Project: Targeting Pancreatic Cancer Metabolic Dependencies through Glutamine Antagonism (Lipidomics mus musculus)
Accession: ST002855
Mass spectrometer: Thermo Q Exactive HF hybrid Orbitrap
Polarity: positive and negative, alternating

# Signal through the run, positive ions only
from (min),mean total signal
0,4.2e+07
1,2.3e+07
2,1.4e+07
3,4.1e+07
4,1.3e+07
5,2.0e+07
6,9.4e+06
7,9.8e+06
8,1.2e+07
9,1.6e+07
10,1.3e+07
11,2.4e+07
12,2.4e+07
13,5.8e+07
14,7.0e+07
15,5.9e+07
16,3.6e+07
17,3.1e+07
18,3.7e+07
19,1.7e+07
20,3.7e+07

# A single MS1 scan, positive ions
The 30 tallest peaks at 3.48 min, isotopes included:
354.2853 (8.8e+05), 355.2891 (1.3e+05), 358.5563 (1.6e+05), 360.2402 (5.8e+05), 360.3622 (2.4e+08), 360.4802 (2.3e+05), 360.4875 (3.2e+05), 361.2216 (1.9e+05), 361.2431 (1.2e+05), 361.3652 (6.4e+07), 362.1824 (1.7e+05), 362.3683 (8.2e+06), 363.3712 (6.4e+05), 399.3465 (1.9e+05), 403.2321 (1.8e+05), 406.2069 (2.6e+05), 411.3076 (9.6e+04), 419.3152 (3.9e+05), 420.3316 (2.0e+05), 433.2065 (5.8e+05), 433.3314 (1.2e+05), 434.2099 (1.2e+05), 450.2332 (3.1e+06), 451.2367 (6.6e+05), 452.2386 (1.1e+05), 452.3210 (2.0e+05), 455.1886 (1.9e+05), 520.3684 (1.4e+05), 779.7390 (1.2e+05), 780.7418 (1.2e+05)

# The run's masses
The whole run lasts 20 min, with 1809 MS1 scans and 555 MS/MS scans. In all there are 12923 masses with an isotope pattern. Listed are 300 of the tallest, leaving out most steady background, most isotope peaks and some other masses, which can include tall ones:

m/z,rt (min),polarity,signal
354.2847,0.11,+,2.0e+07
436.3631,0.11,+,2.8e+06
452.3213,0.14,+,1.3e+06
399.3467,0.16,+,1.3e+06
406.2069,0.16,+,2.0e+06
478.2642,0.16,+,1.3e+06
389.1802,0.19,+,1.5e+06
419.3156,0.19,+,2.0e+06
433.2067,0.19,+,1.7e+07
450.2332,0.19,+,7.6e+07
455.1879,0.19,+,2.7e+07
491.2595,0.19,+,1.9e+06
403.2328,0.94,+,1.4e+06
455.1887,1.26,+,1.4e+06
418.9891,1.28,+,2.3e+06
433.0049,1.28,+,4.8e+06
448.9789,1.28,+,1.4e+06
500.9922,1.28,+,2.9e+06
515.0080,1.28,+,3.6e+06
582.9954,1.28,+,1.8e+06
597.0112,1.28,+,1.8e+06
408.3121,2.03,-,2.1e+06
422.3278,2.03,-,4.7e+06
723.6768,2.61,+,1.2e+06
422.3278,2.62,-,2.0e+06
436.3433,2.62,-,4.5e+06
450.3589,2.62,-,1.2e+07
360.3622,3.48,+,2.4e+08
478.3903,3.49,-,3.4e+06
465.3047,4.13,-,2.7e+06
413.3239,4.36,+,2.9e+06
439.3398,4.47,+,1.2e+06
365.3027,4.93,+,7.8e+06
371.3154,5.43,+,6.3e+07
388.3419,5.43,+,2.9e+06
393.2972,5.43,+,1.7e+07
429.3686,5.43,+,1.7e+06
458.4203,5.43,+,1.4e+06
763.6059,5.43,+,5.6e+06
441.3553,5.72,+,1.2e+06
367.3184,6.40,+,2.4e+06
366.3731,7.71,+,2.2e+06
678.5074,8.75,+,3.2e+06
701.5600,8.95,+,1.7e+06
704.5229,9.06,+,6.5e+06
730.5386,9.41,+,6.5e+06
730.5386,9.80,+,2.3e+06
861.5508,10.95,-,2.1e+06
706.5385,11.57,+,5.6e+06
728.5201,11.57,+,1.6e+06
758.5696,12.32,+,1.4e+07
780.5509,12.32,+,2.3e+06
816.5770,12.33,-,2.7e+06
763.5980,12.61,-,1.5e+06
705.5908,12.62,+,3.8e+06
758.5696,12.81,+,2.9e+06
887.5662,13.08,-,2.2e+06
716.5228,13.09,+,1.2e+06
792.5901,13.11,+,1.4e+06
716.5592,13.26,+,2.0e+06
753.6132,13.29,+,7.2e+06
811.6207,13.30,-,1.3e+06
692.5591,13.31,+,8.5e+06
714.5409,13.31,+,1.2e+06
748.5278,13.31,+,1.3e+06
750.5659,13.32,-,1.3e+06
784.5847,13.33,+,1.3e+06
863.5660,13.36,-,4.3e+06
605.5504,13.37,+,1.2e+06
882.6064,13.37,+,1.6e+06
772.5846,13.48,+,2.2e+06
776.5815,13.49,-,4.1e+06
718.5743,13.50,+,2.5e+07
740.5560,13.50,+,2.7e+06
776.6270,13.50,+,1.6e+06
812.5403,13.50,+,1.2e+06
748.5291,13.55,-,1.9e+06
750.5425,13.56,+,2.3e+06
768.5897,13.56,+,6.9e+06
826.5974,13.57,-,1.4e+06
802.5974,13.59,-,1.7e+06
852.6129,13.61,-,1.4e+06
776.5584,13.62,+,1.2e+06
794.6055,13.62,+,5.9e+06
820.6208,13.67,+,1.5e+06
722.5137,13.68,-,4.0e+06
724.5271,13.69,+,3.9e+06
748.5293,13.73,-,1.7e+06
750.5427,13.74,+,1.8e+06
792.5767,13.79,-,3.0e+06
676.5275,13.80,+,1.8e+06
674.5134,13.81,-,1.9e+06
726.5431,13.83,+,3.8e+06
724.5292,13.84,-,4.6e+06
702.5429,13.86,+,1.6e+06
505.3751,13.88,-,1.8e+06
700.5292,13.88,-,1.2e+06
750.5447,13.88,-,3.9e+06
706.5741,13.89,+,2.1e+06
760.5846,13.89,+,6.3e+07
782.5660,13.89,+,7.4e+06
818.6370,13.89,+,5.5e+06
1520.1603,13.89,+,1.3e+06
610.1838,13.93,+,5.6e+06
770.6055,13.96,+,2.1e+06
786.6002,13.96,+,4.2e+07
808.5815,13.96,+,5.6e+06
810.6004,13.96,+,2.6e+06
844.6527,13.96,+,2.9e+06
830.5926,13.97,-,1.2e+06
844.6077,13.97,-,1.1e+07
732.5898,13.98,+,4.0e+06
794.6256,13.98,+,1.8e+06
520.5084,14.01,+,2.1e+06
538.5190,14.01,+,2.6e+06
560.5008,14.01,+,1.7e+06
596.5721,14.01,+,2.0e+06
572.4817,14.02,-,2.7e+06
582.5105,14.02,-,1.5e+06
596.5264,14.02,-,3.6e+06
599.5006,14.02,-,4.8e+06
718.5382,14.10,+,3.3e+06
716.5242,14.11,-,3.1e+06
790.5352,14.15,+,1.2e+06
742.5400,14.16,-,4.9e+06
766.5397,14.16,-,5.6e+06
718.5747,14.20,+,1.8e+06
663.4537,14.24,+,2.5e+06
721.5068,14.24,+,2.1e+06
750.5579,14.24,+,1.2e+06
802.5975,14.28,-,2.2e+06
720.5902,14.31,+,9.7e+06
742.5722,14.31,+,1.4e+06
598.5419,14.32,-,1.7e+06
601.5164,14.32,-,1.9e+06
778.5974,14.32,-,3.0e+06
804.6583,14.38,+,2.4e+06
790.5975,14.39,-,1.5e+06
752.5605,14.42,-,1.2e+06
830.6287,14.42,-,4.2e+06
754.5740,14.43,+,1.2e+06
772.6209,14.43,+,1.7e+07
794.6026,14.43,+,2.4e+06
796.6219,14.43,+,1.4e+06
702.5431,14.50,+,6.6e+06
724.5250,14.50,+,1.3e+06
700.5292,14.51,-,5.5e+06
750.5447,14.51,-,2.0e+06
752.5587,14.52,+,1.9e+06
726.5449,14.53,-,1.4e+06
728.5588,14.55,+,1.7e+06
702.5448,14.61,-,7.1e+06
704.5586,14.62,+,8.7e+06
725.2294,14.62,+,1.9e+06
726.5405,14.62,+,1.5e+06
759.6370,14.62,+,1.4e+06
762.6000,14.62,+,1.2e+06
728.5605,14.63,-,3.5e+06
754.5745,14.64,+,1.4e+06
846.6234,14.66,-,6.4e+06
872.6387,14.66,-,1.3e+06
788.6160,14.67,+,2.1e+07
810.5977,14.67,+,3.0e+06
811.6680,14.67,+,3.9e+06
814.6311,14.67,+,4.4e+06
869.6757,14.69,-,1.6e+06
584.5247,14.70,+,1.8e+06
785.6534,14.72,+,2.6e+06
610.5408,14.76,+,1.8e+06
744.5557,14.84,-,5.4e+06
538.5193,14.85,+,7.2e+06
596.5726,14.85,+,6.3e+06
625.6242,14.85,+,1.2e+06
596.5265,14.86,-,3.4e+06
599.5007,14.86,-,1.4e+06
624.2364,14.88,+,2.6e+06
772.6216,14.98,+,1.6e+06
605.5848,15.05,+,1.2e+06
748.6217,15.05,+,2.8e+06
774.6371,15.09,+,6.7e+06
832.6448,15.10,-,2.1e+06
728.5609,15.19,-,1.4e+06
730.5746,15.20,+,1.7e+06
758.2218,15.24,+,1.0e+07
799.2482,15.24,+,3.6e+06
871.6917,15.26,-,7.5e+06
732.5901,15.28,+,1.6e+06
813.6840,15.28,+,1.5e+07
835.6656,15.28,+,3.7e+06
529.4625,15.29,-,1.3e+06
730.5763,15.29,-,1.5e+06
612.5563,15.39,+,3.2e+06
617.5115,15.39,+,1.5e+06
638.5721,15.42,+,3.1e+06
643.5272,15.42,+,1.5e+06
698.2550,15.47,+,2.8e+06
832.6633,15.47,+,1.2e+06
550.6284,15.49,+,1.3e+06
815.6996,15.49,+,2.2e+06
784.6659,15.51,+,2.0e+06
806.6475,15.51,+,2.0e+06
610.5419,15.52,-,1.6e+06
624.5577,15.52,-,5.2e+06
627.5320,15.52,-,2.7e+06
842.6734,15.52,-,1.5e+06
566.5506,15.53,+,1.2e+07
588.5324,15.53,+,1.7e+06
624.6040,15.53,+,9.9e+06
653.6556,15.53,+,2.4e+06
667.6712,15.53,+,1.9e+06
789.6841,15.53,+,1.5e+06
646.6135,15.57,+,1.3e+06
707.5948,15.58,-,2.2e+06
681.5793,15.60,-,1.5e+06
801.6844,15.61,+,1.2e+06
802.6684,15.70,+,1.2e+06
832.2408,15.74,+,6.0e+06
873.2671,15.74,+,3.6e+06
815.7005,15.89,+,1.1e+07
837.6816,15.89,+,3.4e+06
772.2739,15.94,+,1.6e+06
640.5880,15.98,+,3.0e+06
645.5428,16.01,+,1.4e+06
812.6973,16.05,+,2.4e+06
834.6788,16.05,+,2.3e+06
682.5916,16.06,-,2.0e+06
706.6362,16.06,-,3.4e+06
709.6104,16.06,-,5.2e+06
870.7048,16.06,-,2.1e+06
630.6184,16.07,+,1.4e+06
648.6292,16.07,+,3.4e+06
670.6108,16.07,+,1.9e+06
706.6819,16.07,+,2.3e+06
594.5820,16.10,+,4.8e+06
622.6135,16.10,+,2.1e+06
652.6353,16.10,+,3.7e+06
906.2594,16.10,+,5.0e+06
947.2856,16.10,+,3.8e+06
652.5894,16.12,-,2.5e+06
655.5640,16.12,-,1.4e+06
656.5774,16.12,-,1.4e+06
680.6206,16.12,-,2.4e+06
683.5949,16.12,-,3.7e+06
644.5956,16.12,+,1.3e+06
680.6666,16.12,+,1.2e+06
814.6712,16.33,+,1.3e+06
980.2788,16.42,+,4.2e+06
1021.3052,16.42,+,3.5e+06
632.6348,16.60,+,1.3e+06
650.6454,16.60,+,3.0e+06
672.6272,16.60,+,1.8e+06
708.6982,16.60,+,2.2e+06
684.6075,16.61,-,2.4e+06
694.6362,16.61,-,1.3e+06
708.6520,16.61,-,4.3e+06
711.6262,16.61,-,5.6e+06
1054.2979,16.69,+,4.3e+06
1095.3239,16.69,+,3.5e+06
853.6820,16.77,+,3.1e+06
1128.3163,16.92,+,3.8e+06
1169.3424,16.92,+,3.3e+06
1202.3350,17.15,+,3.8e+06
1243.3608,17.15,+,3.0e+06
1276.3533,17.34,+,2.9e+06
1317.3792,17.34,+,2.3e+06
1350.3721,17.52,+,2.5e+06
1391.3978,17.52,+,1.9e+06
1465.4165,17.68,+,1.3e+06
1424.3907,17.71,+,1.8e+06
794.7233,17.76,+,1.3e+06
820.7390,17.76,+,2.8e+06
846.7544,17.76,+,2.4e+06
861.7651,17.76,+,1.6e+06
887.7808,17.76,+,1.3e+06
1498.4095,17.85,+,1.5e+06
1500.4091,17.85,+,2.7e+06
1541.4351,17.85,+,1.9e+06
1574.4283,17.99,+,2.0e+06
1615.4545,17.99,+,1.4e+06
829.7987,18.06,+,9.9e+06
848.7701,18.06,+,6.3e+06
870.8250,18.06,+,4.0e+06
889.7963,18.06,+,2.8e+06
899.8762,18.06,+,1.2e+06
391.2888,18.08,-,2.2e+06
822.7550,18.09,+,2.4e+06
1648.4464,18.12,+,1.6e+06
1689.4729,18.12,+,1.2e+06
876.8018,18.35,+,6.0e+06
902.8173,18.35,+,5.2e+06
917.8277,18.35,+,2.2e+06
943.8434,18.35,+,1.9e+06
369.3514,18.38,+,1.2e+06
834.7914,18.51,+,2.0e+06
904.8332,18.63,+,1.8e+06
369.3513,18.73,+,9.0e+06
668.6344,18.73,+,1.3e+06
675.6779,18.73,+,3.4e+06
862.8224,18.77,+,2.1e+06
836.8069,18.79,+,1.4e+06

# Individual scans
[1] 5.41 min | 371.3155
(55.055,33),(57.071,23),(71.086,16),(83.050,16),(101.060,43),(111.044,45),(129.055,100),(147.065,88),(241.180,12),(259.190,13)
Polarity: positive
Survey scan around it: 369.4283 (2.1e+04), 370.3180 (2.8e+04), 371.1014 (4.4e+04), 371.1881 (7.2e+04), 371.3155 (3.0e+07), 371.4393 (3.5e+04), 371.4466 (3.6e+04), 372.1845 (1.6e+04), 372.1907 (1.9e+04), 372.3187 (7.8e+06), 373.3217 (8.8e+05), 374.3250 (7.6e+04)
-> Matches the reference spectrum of Di(2-ethylhexyl) adipate. Formula C22H42O4, ion [M+H]+, structure CCCCC(CC)COC(=O)CCCCC(=O)OCC(CC)CCCC.
Fragment ions:
55.055: C4H7+
57.071: C4H9+
71.086: C5H11+
83.050: C5H7O+
101.060: C5H9O2+
111.044: C6H7O2+
129.055: C6H9O3+
147.065: C6H11O4+

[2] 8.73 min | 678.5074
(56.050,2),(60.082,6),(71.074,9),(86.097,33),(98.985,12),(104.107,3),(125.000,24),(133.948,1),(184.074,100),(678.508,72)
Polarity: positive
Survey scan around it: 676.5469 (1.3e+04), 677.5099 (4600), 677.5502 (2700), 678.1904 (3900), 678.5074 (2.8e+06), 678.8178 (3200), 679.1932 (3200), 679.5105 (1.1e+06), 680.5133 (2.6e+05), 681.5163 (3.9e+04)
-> Level 3: PC 28:0 | C36H72NO8P | [M+H]+.
Fragment ions:
60.082: C3H10N+
86.097: C5H12N+
98.985: H4O4P+
125.000: C2H6O4P+
184.074: C5H15NO4P+
678.508: C36H73NO8P+ (precursor)

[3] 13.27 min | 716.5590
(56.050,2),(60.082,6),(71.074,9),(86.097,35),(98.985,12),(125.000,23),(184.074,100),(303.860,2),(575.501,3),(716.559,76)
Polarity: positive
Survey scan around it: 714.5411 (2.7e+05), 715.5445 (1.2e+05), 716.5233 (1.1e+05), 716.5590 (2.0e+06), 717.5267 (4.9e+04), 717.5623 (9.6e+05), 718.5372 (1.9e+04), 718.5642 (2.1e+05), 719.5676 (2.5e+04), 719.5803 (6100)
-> ether phosphatidylcholine; PC O-32:2; C40H78NO7P; [M+H]+. Sum composition; the individual chains are not resolved.
Fragment ions:
60.082: C3H10N+
86.097: C5H12N+
98.985: H4O4P+
125.000: C2H6O4P+
184.074: C5H15NO4P+
716.559: C40H79NO7P+ (precursor)

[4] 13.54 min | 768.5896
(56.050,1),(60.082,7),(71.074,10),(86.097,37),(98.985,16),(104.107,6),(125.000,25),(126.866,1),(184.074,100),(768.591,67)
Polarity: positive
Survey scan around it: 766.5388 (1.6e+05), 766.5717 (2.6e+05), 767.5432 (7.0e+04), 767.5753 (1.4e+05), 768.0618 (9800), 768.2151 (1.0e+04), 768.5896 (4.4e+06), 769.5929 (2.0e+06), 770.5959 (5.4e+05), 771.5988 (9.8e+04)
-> Lipid: PC O-36:4 (C44H82NO7P, [M+H]+).
Fragment ions:
60.082: C3H10N+
86.097: C5H12N+
98.985: H4O4P+
104.107: C5H14NO+
125.000: C2H6O4P+
184.074: C5H15NO4P+
768.591: C44H83NO7P+ (precursor)

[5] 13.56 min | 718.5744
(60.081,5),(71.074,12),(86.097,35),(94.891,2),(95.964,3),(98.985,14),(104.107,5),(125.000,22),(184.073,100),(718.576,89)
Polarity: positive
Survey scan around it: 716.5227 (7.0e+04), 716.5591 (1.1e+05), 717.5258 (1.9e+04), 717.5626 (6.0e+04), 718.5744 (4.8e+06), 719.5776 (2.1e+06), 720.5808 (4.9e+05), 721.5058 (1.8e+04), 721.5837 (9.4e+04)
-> Level 3: PC O-32:1 | C40H80NO7P | [M+H]+. Only the total of carbons and double bonds is known.
Fragment ions:
60.081: C3H10N+
86.097: C5H12N+
98.985: H4O4P+
104.107: C5H14NO+
125.000: C2H6O4P+
184.073: C5H15NO4P+
718.576: C40H81NO7P+ (precursor)

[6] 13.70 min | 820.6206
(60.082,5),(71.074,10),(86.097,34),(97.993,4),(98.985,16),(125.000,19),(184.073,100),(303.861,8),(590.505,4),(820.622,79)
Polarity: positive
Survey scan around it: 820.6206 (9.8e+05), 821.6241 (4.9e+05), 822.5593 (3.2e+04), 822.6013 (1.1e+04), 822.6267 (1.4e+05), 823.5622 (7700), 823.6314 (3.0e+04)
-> ether phosphatidylcholine; PC O-40:6; C48H86NO7P; [M+H]+. Only the total of carbons and double bonds is known.
Fragment ions:
60.082: C3H10N+
86.097: C5H12N+
98.985: H4O4P+
125.000: C2H6O4P+
184.073: C5H15NO4P+
820.622: C48H87NO7P+ (precursor)

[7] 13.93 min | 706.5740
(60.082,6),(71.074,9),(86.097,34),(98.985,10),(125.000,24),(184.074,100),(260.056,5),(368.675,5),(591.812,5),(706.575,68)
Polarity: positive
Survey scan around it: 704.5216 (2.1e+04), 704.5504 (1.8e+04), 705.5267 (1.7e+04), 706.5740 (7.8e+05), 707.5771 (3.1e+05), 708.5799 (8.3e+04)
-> [M+H]+ of PC O-31:0, C39H80NO7P (rule-based lipid annotation).
Fragment ions:
60.082: C3H10N+
86.097: C5H12N+
98.985: H4O4P+
125.000: C2H6O4P+
184.074: C5H15NO4P+
706.575: C39H81NO7P+ (precursor)

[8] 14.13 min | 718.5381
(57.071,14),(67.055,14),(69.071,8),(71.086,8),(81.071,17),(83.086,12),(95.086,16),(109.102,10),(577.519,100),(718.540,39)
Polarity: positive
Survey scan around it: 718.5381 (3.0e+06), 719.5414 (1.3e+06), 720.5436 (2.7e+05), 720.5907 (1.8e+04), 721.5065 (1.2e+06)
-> phosphatidylethanolamine; PE 34:1; C39H76NO8P; [M+H]+.
Fragment ions:
57.071: C4H9+
67.055: C5H7+
69.071: C5H9+
71.086: C5H11+
81.071: C6H9+
83.086: C6H11+
95.086: C7H11+
109.102: C8H13+
718.540: C39H77NO8P+ (precursor)

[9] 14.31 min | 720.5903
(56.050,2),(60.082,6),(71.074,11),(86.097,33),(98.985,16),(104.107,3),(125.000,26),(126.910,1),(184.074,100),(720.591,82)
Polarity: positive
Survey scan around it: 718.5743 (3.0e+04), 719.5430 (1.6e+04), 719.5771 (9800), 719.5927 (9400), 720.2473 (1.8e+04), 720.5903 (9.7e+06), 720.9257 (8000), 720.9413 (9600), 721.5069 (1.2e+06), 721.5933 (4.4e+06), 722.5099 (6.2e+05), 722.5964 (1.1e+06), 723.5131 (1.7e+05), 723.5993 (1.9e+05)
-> ether phosphatidylcholine; PC O-32:0; C40H82NO7P; [M+H]+.
Fragment ions:
60.082: C3H10N+
86.097: C5H12N+
98.985: H4O4P+
125.000: C2H6O4P+
184.074: C5H15NO4P+
720.591: C40H83NO7P+ (precursor)

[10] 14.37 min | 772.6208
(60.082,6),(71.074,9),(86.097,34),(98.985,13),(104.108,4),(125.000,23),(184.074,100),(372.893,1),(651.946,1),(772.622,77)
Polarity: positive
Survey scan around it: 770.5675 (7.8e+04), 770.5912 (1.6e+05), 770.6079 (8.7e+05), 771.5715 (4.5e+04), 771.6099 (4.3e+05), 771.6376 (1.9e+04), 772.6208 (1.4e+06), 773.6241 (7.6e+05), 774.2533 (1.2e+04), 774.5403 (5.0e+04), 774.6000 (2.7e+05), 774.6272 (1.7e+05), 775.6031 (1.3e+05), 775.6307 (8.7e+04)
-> Level 3: PC O-36:2 | C44H86NO7P | [M+H]+.
Fragment ions:
60.082: C3H10N+
86.097: C5H12N+
98.985: H4O4P+
125.000: C2H6O4P+
184.074: C5H15NO4P+
772.622: C44H87NO7P+ (precursor)

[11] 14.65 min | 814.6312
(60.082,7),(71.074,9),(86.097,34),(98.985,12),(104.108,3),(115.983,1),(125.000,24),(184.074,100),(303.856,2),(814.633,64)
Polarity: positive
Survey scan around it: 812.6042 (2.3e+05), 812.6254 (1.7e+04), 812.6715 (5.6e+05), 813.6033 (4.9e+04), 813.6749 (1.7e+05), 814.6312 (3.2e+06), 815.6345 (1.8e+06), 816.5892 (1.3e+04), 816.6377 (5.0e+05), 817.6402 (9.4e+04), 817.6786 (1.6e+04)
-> Level 3: PC 38:2 | C46H88NO8P | [M+H]+.
Fragment ions:
60.082: C3H10N+
86.097: C5H12N+
98.985: H4O4P+
125.000: C2H6O4P+
184.074: C5H15NO4P+
814.633: C46H89NO8P+ (precursor)

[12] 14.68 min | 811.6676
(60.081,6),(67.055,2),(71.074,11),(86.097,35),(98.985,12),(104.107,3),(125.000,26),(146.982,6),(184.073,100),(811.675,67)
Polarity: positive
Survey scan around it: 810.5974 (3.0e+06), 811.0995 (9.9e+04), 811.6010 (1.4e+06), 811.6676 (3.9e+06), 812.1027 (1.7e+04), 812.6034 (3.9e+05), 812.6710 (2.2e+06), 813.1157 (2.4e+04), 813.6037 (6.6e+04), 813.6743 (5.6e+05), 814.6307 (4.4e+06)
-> Likely the lipid SM 42:3;O2 (C47H91N2O6P, [M+H]+).
Fragment ions:
60.081: C3H10N+
86.097: C5H12N+
98.985: H4O4P+
125.000: C2H6O4P+
184.073: C5H15NO4P+
811.675: C47H92N2O6P+ (precursor)

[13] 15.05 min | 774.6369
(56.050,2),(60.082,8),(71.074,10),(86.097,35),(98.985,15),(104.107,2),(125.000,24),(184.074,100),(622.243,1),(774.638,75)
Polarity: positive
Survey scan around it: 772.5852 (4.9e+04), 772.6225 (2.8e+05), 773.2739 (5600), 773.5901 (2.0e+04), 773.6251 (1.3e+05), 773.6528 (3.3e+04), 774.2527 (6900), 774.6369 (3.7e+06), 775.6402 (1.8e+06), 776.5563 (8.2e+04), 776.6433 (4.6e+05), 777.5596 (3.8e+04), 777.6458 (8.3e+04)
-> Lipid: PC O-36:1 (C44H88NO7P, [M+H]+).
Fragment ions:
60.082: C3H10N+
86.097: C5H12N+
98.985: H4O4P+
125.000: C2H6O4P+
184.074: C5H15NO4P+
774.638: C44H89NO7P+ (precursor)

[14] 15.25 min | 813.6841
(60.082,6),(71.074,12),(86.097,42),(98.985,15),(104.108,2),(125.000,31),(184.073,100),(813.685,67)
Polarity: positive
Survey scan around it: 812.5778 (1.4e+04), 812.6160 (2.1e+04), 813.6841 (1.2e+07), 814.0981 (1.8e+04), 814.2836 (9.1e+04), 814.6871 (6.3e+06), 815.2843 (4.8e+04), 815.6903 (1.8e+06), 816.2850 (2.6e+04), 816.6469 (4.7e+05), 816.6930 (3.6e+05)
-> Lipid: SM 42:2;O2 (C47H93N2O6P, [M+H]+). Only the total of carbons and double bonds is known.
Fragment ions:
60.082: C3H10N+
86.097: C5H12N+
98.985: H4O4P+
125.000: C2H6O4P+
184.073: C5H15NO4P+
813.685: C47H94N2O6P+ (precursor)

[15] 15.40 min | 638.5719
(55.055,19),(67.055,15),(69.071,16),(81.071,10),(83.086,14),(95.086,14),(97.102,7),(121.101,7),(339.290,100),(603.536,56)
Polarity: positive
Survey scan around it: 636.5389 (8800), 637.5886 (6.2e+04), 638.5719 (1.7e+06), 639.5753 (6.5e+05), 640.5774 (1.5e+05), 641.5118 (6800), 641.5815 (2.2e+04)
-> diacylglycerol; DG 18:1_18:1; C39H72O5; [M+NH4]+.
Fragment ions:
55.055: C4H7+
67.055: C5H7+
69.071: C5H9+
81.071: C6H9+
83.086: C6H11+
95.086: C7H11+
97.102: C7H13+
121.101: C9H13+

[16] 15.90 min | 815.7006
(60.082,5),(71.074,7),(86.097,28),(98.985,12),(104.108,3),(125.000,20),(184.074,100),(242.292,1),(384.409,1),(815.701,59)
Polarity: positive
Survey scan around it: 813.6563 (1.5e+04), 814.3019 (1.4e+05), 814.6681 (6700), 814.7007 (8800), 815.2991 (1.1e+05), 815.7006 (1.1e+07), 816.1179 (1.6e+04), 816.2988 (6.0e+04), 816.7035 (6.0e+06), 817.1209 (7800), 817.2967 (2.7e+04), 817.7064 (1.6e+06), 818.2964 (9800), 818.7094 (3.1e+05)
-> SM 42:1;O2, C47H95N2O6P, [M+H]+; sphingomyelin by its class-specific fragments.
Fragment ions:
60.082: C3H10N+
86.097: C5H12N+
98.985: H4O4P+
125.000: C2H6O4P+
184.074: C5H15NO4P+
815.701: C47H96N2O6P+ (precursor)

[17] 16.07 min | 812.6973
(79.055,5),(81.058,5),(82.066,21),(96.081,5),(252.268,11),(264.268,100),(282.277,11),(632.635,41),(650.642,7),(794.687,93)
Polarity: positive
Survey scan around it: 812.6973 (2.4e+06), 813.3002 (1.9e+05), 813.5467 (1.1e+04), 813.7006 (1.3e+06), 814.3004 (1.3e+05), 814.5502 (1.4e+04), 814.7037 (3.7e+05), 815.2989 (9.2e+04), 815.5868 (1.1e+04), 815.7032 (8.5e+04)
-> HexCer 18:1;O2/24:0, C48H93NO8, [M+H]+; hexosylceramide by its class-specific fragments. Double-bond positions are not determined.
Fragment ions:
79.055: C6H7+
82.066: C5H8N+
96.081: C6H10N+

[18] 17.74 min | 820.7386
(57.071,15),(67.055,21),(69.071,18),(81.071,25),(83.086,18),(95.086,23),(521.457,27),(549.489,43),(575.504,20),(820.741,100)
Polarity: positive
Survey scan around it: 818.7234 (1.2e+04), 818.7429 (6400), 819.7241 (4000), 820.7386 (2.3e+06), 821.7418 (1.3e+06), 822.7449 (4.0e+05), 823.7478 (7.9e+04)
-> triacylglycerol; TG 48:2; C51H94O6; [M+NH4]+.
Fragment ions:
57.071: C4H9+
67.055: C5H7+
69.071: C5H9+
81.071: C6H9+
83.086: C6H11+
95.086: C7H11+
820.741: C51H98NO6+ (precursor)

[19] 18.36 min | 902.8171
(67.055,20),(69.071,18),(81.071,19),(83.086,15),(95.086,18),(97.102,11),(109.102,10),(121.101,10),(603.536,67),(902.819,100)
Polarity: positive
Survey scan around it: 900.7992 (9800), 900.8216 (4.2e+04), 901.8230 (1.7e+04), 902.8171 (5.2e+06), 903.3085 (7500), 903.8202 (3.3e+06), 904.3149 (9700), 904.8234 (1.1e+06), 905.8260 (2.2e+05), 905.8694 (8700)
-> triacylglycerol; TG 54:3; C57H104O6; [M+NH4]+.
Fragment ions:
67.055: C5H7+
69.071: C5H9+
81.071: C6H9+
83.086: C6H11+
95.086: C7H11+
97.102: C7H13+
109.102: C8H13+
121.101: C9H13+
902.819: C57H108NO6+ (precursor)

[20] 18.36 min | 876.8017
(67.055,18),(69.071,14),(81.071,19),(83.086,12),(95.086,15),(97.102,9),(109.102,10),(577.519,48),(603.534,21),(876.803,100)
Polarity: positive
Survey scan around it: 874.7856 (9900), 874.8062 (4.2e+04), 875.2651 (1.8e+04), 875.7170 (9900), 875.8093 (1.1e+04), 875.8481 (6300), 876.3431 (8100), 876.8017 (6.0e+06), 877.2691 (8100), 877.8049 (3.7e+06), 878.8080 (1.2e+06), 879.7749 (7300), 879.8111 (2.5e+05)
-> Lipid: TG 52:2 (C55H102O6, [M+NH4]+). Only the total of carbons and double bonds is known.
Fragment ions:
67.055: C5H7+
69.071: C5H9+
81.071: C6H9+
83.086: C6H11+
95.086: C7H11+
97.102: C7H13+
109.102: C8H13+
876.803: C55H106NO6+ (precursor)

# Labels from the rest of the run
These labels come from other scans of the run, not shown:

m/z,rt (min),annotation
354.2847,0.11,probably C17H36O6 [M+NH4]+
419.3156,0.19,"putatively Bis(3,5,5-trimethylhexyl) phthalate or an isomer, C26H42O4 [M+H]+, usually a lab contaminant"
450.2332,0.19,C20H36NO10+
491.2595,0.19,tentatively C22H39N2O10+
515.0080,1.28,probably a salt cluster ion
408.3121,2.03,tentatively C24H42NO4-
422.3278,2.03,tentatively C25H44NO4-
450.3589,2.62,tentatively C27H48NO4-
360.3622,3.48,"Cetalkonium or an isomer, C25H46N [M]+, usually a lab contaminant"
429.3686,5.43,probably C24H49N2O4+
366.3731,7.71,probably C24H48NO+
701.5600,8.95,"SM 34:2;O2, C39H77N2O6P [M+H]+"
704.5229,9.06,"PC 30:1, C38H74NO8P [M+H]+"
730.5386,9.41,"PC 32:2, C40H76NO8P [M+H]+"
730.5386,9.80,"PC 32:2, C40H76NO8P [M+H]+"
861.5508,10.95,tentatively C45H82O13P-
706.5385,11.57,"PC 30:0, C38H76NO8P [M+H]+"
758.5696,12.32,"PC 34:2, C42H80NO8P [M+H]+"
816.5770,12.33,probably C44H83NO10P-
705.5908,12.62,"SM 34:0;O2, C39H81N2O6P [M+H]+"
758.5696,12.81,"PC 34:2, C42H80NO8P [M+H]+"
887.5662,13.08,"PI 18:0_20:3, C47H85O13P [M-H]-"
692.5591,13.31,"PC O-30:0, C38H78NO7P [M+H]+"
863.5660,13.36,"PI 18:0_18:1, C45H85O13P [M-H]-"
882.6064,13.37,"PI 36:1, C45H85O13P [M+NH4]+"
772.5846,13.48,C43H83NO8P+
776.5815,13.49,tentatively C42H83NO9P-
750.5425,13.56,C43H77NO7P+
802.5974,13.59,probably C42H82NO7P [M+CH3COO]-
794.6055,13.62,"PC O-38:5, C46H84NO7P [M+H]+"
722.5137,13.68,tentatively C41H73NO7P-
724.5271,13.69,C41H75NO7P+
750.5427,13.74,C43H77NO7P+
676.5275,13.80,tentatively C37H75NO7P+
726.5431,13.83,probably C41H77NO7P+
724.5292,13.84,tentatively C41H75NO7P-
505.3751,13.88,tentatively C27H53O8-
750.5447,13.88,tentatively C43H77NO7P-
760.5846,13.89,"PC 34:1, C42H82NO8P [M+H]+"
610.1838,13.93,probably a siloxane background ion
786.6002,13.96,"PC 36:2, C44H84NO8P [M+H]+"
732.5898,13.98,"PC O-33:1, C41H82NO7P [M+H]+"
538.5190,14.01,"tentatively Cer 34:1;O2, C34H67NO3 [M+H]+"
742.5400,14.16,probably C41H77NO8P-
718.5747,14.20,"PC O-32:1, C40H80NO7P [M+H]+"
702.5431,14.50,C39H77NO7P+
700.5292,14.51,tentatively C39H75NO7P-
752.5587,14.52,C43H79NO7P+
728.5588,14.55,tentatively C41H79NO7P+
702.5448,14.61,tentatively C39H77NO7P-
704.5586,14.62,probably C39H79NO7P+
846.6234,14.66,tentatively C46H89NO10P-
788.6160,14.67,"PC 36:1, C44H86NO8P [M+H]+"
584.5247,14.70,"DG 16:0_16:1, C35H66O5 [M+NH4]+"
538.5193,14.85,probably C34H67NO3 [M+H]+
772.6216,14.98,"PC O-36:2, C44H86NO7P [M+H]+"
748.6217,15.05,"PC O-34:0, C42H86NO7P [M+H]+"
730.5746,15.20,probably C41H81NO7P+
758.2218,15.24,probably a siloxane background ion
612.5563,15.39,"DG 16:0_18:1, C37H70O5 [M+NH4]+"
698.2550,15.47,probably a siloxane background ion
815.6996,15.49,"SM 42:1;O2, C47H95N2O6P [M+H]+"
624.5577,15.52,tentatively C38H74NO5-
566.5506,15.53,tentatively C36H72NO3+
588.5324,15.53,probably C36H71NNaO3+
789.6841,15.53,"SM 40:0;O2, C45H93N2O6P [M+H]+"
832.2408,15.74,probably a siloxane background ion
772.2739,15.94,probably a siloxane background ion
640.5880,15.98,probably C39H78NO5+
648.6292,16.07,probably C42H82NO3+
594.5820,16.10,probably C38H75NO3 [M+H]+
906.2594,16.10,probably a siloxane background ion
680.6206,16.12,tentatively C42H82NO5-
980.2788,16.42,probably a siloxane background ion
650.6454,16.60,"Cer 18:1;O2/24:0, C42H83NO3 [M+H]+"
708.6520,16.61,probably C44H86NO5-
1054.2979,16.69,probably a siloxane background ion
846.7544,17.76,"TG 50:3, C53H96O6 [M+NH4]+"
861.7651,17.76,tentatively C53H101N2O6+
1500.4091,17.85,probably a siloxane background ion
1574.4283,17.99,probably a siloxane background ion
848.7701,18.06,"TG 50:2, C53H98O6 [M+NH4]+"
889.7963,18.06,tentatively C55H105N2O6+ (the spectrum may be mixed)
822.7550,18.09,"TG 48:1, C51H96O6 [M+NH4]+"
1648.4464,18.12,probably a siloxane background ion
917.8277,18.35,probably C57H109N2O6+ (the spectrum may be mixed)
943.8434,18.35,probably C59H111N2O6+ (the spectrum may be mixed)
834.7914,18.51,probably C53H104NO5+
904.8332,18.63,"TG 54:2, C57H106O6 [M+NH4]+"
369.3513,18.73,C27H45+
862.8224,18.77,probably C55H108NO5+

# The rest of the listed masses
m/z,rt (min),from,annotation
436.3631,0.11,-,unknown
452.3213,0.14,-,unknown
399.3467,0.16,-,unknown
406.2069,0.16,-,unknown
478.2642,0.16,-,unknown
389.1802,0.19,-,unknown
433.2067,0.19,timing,probably [M+H]+ of the molecule that gives 450.2332 (C20H32O10)
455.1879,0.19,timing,probably [M+Na]+ of the molecule that gives 450.2332 (C20H32O10)
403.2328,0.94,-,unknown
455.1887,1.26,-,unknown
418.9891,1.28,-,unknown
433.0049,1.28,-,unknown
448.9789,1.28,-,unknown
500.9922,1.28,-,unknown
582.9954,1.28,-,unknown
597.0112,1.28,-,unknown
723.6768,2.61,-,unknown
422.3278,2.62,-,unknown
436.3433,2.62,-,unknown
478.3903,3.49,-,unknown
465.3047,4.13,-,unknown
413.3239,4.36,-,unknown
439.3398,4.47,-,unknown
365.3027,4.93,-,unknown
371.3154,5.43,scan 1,"putatively Di(2-ethylhexyl) adipate, C22H42O4 [M+H]+, usually a lab contaminant"
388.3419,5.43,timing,"probably [M+NH4]+ of the molecule that gives 371.3154 (putatively Di(2-ethylhexyl) adipate), usually a lab contaminant"
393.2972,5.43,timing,"probably [M+Na]+ of the molecule that gives 371.3154 (putatively Di(2-ethylhexyl) adipate), usually a lab contaminant"
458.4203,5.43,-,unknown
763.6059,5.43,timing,"probably [2M+Na]+ of the molecule that gives 371.3154 (putatively Di(2-ethylhexyl) adipate), usually a lab contaminant"
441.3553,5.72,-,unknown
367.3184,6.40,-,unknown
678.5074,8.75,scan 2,"PC 28:0, C36H72NO8P [M+H]+"
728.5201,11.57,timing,probably [M+Na]+ of the molecule that gives 706.5385 (PC 30:0)
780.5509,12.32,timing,probably [M+Na]+ of the molecule that gives 758.5696 (PC 34:2)
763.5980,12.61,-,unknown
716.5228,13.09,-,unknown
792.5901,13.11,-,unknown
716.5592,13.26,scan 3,"PC O-32:2, C40H78NO7P [M+H]+"
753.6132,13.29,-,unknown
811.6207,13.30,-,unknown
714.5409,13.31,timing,probably [M+Na]+ of the molecule that gives 692.5591 (PC O-30:0)
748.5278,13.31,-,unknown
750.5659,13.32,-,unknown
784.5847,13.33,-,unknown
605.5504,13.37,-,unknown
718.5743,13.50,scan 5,"PC O-32:1, C40H80NO7P [M+H]+"
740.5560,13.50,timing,probably [M+Na]+ of the molecule that gives 718.5743 (PC O-32:1)
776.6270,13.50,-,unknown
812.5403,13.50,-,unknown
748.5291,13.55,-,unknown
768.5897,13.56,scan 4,"PC O-36:4, C44H82NO7P [M+H]+"
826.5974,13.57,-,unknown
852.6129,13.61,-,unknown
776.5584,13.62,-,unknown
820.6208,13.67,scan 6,"PC O-40:6, C48H86NO7P [M+H]+"
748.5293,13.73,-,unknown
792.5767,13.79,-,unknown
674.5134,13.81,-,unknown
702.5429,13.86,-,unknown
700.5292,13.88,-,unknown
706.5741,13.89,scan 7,"PC O-31:0, C39H80NO7P [M+H]+"
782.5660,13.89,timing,probably [M+Na]+ of the molecule that gives 760.5846 (PC 34:1)
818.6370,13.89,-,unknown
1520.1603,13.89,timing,probably [2M+H]+ of the molecule that gives 760.5846 (PC 34:1)
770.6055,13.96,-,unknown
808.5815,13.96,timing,probably [M+Na]+ of the molecule that gives 786.6002 (PC 36:2)
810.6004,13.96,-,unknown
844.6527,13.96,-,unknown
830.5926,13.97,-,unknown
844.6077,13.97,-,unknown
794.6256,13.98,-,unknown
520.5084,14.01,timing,probably [M+H-H2O]+ of the molecule that gives 538.5190 (tentatively Cer 34:1;O2)
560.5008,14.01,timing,probably [M+Na]+ of the molecule that gives 538.5190 (tentatively Cer 34:1;O2)
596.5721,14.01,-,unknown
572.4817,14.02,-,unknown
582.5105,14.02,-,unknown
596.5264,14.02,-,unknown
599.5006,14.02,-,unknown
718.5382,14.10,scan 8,"PE 34:1, C39H76NO8P [M+H]+"
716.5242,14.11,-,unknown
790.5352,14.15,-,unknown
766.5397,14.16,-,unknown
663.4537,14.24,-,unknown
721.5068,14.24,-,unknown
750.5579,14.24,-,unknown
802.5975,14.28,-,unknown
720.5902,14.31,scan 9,"PC O-32:0, C40H82NO7P [M+H]+"
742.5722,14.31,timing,probably [M+Na]+ of the molecule that gives 720.5902 (PC O-32:0)
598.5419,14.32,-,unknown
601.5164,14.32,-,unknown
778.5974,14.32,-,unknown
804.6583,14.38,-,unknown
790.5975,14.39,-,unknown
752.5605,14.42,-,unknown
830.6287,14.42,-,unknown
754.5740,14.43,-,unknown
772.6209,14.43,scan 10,"PC O-36:2, C44H86NO7P [M+H]+"
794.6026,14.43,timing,probably [M+Na]+ of the molecule that gives 772.6209 (PC O-36:2)
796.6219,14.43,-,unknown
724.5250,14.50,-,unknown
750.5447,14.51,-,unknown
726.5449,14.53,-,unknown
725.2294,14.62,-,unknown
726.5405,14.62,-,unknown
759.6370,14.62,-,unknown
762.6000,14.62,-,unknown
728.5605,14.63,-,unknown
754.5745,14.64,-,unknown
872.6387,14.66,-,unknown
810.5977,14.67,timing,probably [M+Na]+ of the molecule that gives 788.6160 (PC 36:1)
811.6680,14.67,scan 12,"likely SM 42:3;O2, C47H91N2O6P [M+H]+"
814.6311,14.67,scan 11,"PC 38:2, C46H88NO8P [M+H]+"
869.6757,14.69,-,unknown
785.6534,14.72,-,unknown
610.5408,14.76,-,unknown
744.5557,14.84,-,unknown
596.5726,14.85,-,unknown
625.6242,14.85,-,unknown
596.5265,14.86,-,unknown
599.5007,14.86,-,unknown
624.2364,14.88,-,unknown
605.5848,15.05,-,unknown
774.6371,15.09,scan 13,"PC O-36:1, C44H88NO7P [M+H]+"
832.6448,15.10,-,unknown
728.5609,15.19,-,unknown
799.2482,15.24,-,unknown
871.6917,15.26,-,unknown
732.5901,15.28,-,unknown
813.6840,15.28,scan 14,"SM 42:2;O2, C47H93N2O6P [M+H]+"
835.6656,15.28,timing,probably [M+Na]+ of the molecule that gives 813.6840 (SM 42:2;O2)
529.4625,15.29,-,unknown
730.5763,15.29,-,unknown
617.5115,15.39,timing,probably [M+Na]+ of the molecule that gives 612.5563 (DG 16:0_18:1)
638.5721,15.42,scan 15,"DG 18:1_18:1, C39H72O5 [M+NH4]+"
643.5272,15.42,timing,probably [M+Na]+ of the molecule that gives 638.5721 (DG 18:1_18:1)
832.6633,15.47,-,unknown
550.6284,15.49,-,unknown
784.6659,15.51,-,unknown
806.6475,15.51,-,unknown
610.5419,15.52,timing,probably [M+HCOO]- of the molecule that gives 624.5577 (tentatively C36H71NO3)
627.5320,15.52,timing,probably [M+NO3]- of the molecule that gives 624.5577 (tentatively C36H71NO3)
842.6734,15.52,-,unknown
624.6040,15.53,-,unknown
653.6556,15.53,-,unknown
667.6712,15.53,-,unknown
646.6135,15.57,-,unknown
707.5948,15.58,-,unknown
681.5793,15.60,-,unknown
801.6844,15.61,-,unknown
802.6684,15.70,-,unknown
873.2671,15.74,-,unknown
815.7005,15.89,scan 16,"SM 42:1;O2, C47H95N2O6P [M+H]+"
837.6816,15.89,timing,probably [M+Na]+ of the molecule that gives 815.7005 (SM 42:1;O2)
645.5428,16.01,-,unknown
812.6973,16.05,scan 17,"HexCer 18:1;O2/24:0, C48H93NO8 [M+H]+"
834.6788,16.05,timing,probably [M+Na]+ of the molecule that gives 812.6973 (HexCer 18:1;O2/24:0)
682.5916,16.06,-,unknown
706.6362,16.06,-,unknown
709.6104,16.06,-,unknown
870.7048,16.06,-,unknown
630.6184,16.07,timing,probably [M+H-H2O]+ of the molecule that gives 648.6292 (C42H81NO3)
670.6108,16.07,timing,probably [M+Na]+ of the molecule that gives 648.6292 (C42H81NO3)
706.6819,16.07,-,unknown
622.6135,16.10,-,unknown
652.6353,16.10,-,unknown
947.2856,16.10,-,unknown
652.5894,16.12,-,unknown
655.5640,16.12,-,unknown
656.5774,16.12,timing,probably [M+Cl]- of the molecule that gives 680.6206 (tentatively C40H79NO3)
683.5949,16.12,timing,probably [M+NO3]- of the molecule that gives 680.6206 (tentatively C40H79NO3)
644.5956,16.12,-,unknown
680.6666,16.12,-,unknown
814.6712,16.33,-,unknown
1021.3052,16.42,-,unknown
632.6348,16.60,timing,probably [M+H-H2O]+ of the molecule that gives 650.6454 (Cer 18:1;O2/24:0)
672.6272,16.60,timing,probably [M+Na]+ of the molecule that gives 650.6454 (Cer 18:1;O2/24:0)
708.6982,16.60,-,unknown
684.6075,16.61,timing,probably [M+Cl]- of the molecule that gives 708.6520 (C42H83NO3)
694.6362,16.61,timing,probably [M+HCOO]- of the molecule that gives 708.6520 (C42H83NO3)
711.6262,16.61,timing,probably [M+NO3]- of the molecule that gives 708.6520 (C42H83NO3)
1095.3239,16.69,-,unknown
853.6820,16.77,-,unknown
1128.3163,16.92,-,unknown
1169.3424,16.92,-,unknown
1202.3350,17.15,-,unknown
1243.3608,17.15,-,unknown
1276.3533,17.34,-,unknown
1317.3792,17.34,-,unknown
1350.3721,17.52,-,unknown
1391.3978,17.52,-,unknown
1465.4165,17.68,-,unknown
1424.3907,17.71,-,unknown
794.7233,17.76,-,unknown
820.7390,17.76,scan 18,"TG 48:2, C51H94O6 [M+NH4]+"
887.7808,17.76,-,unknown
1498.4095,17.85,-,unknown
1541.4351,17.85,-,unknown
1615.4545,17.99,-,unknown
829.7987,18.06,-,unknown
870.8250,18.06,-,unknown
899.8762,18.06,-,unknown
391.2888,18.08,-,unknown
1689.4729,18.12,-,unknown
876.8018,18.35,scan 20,"TG 52:2, C55H102O6 [M+NH4]+"
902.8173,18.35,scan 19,"TG 54:3, C57H104O6 [M+NH4]+"
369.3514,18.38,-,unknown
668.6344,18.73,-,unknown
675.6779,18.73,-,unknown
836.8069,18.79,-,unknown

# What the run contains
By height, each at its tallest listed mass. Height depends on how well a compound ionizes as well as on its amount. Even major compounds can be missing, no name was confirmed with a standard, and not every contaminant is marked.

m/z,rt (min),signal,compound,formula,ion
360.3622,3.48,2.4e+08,"Cetalkonium or an isomer, usually a lab contaminant",C25H46N,[M]+
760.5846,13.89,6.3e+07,PC 34:1,C42H82NO8P,[M+H]+
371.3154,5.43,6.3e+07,"putatively Di(2-ethylhexyl) adipate, usually a lab contaminant",C22H42O4,[M+H]+
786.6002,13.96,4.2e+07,PC 36:2,C44H84NO8P,[M+H]+
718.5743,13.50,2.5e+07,PC O-32:1,C40H80NO7P,[M+H]+
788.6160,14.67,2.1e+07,PC 36:1,C44H86NO8P,[M+H]+
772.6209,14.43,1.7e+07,PC O-36:2,C44H86NO7P,[M+H]+
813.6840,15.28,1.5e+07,SM 42:2;O2,C47H93N2O6P,[M+H]+
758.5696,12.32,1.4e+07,PC 34:2,C42H80NO8P,[M+H]+
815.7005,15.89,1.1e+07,SM 42:1;O2,C47H95N2O6P,[M+H]+
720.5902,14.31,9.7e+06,PC O-32:0,C40H82NO7P,[M+H]+
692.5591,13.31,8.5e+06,PC O-30:0,C38H78NO7P,[M+H]+
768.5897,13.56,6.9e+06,PC O-36:4,C44H82NO7P,[M+H]+
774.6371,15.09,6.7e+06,PC O-36:1,C44H88NO7P,[M+H]+
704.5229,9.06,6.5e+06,PC 30:1,C38H74NO8P,[M+H]+
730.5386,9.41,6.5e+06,PC 32:2,C40H76NO8P,[M+H]+
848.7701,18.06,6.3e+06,TG 50:2,C53H98O6,[M+NH4]+
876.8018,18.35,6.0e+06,TG 52:2,C55H102O6,[M+NH4]+
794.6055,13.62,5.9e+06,PC O-38:5,C46H84NO7P,[M+H]+
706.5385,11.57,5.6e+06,PC 30:0,C38H76NO8P,[M+H]+
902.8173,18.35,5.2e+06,TG 54:3,C57H104O6,[M+NH4]+
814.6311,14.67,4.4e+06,PC 38:2,C46H88NO8P,[M+H]+
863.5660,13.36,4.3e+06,PI 18:0_18:1,C45H85O13P,[M-H]-
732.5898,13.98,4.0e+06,PC O-33:1,C41H82NO7P,[M+H]+
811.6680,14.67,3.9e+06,likely SM 42:3;O2,C47H91N2O6P,[M+H]+
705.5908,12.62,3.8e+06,SM 34:0;O2,C39H81N2O6P,[M+H]+
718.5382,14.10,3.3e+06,PE 34:1,C39H76NO8P,[M+H]+
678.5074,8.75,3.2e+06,PC 28:0,C36H72NO8P,[M+H]+
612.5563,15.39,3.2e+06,DG 16:0_18:1,C37H70O5,[M+NH4]+
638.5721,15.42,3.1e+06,DG 18:1_18:1,C39H72O5,[M+NH4]+
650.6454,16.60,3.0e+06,Cer 18:1;O2/24:0,C42H83NO3,[M+H]+
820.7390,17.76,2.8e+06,TG 48:2,C51H94O6,[M+NH4]+
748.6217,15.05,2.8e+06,PC O-34:0,C42H86NO7P,[M+H]+
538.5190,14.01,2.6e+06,tentatively Cer 34:1;O2,C34H67NO3,[M+H]+
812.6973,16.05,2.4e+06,HexCer 18:1;O2/24:0,C48H93NO8,[M+H]+
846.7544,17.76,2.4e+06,TG 50:3,C53H96O6,[M+NH4]+
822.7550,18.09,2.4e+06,TG 48:1,C51H96O6,[M+NH4]+
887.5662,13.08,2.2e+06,PI 18:0_20:3,C47H85O13P,[M-H]-
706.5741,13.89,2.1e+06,PC O-31:0,C39H80NO7P,[M+H]+
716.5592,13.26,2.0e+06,PC O-32:2,C40H78NO7P,[M+H]+
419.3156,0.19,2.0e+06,"putatively Bis(3,5,5-trimethylhexyl) phthalate or an isomer, usually a lab contaminant",C26H42O4,[M+H]+
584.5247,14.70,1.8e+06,DG 16:0_16:1,C35H66O5,[M+NH4]+
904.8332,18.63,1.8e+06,TG 54:2,C57H106O6,[M+NH4]+
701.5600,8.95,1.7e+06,SM 34:2;O2,C39H77N2O6P,[M+H]+
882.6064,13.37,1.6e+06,PI 36:1,C45H85O13P,[M+NH4]+
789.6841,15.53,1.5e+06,SM 40:0;O2,C45H93N2O6P,[M+H]+
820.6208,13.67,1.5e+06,PC O-40:6,C48H86NO7P,[M+H]+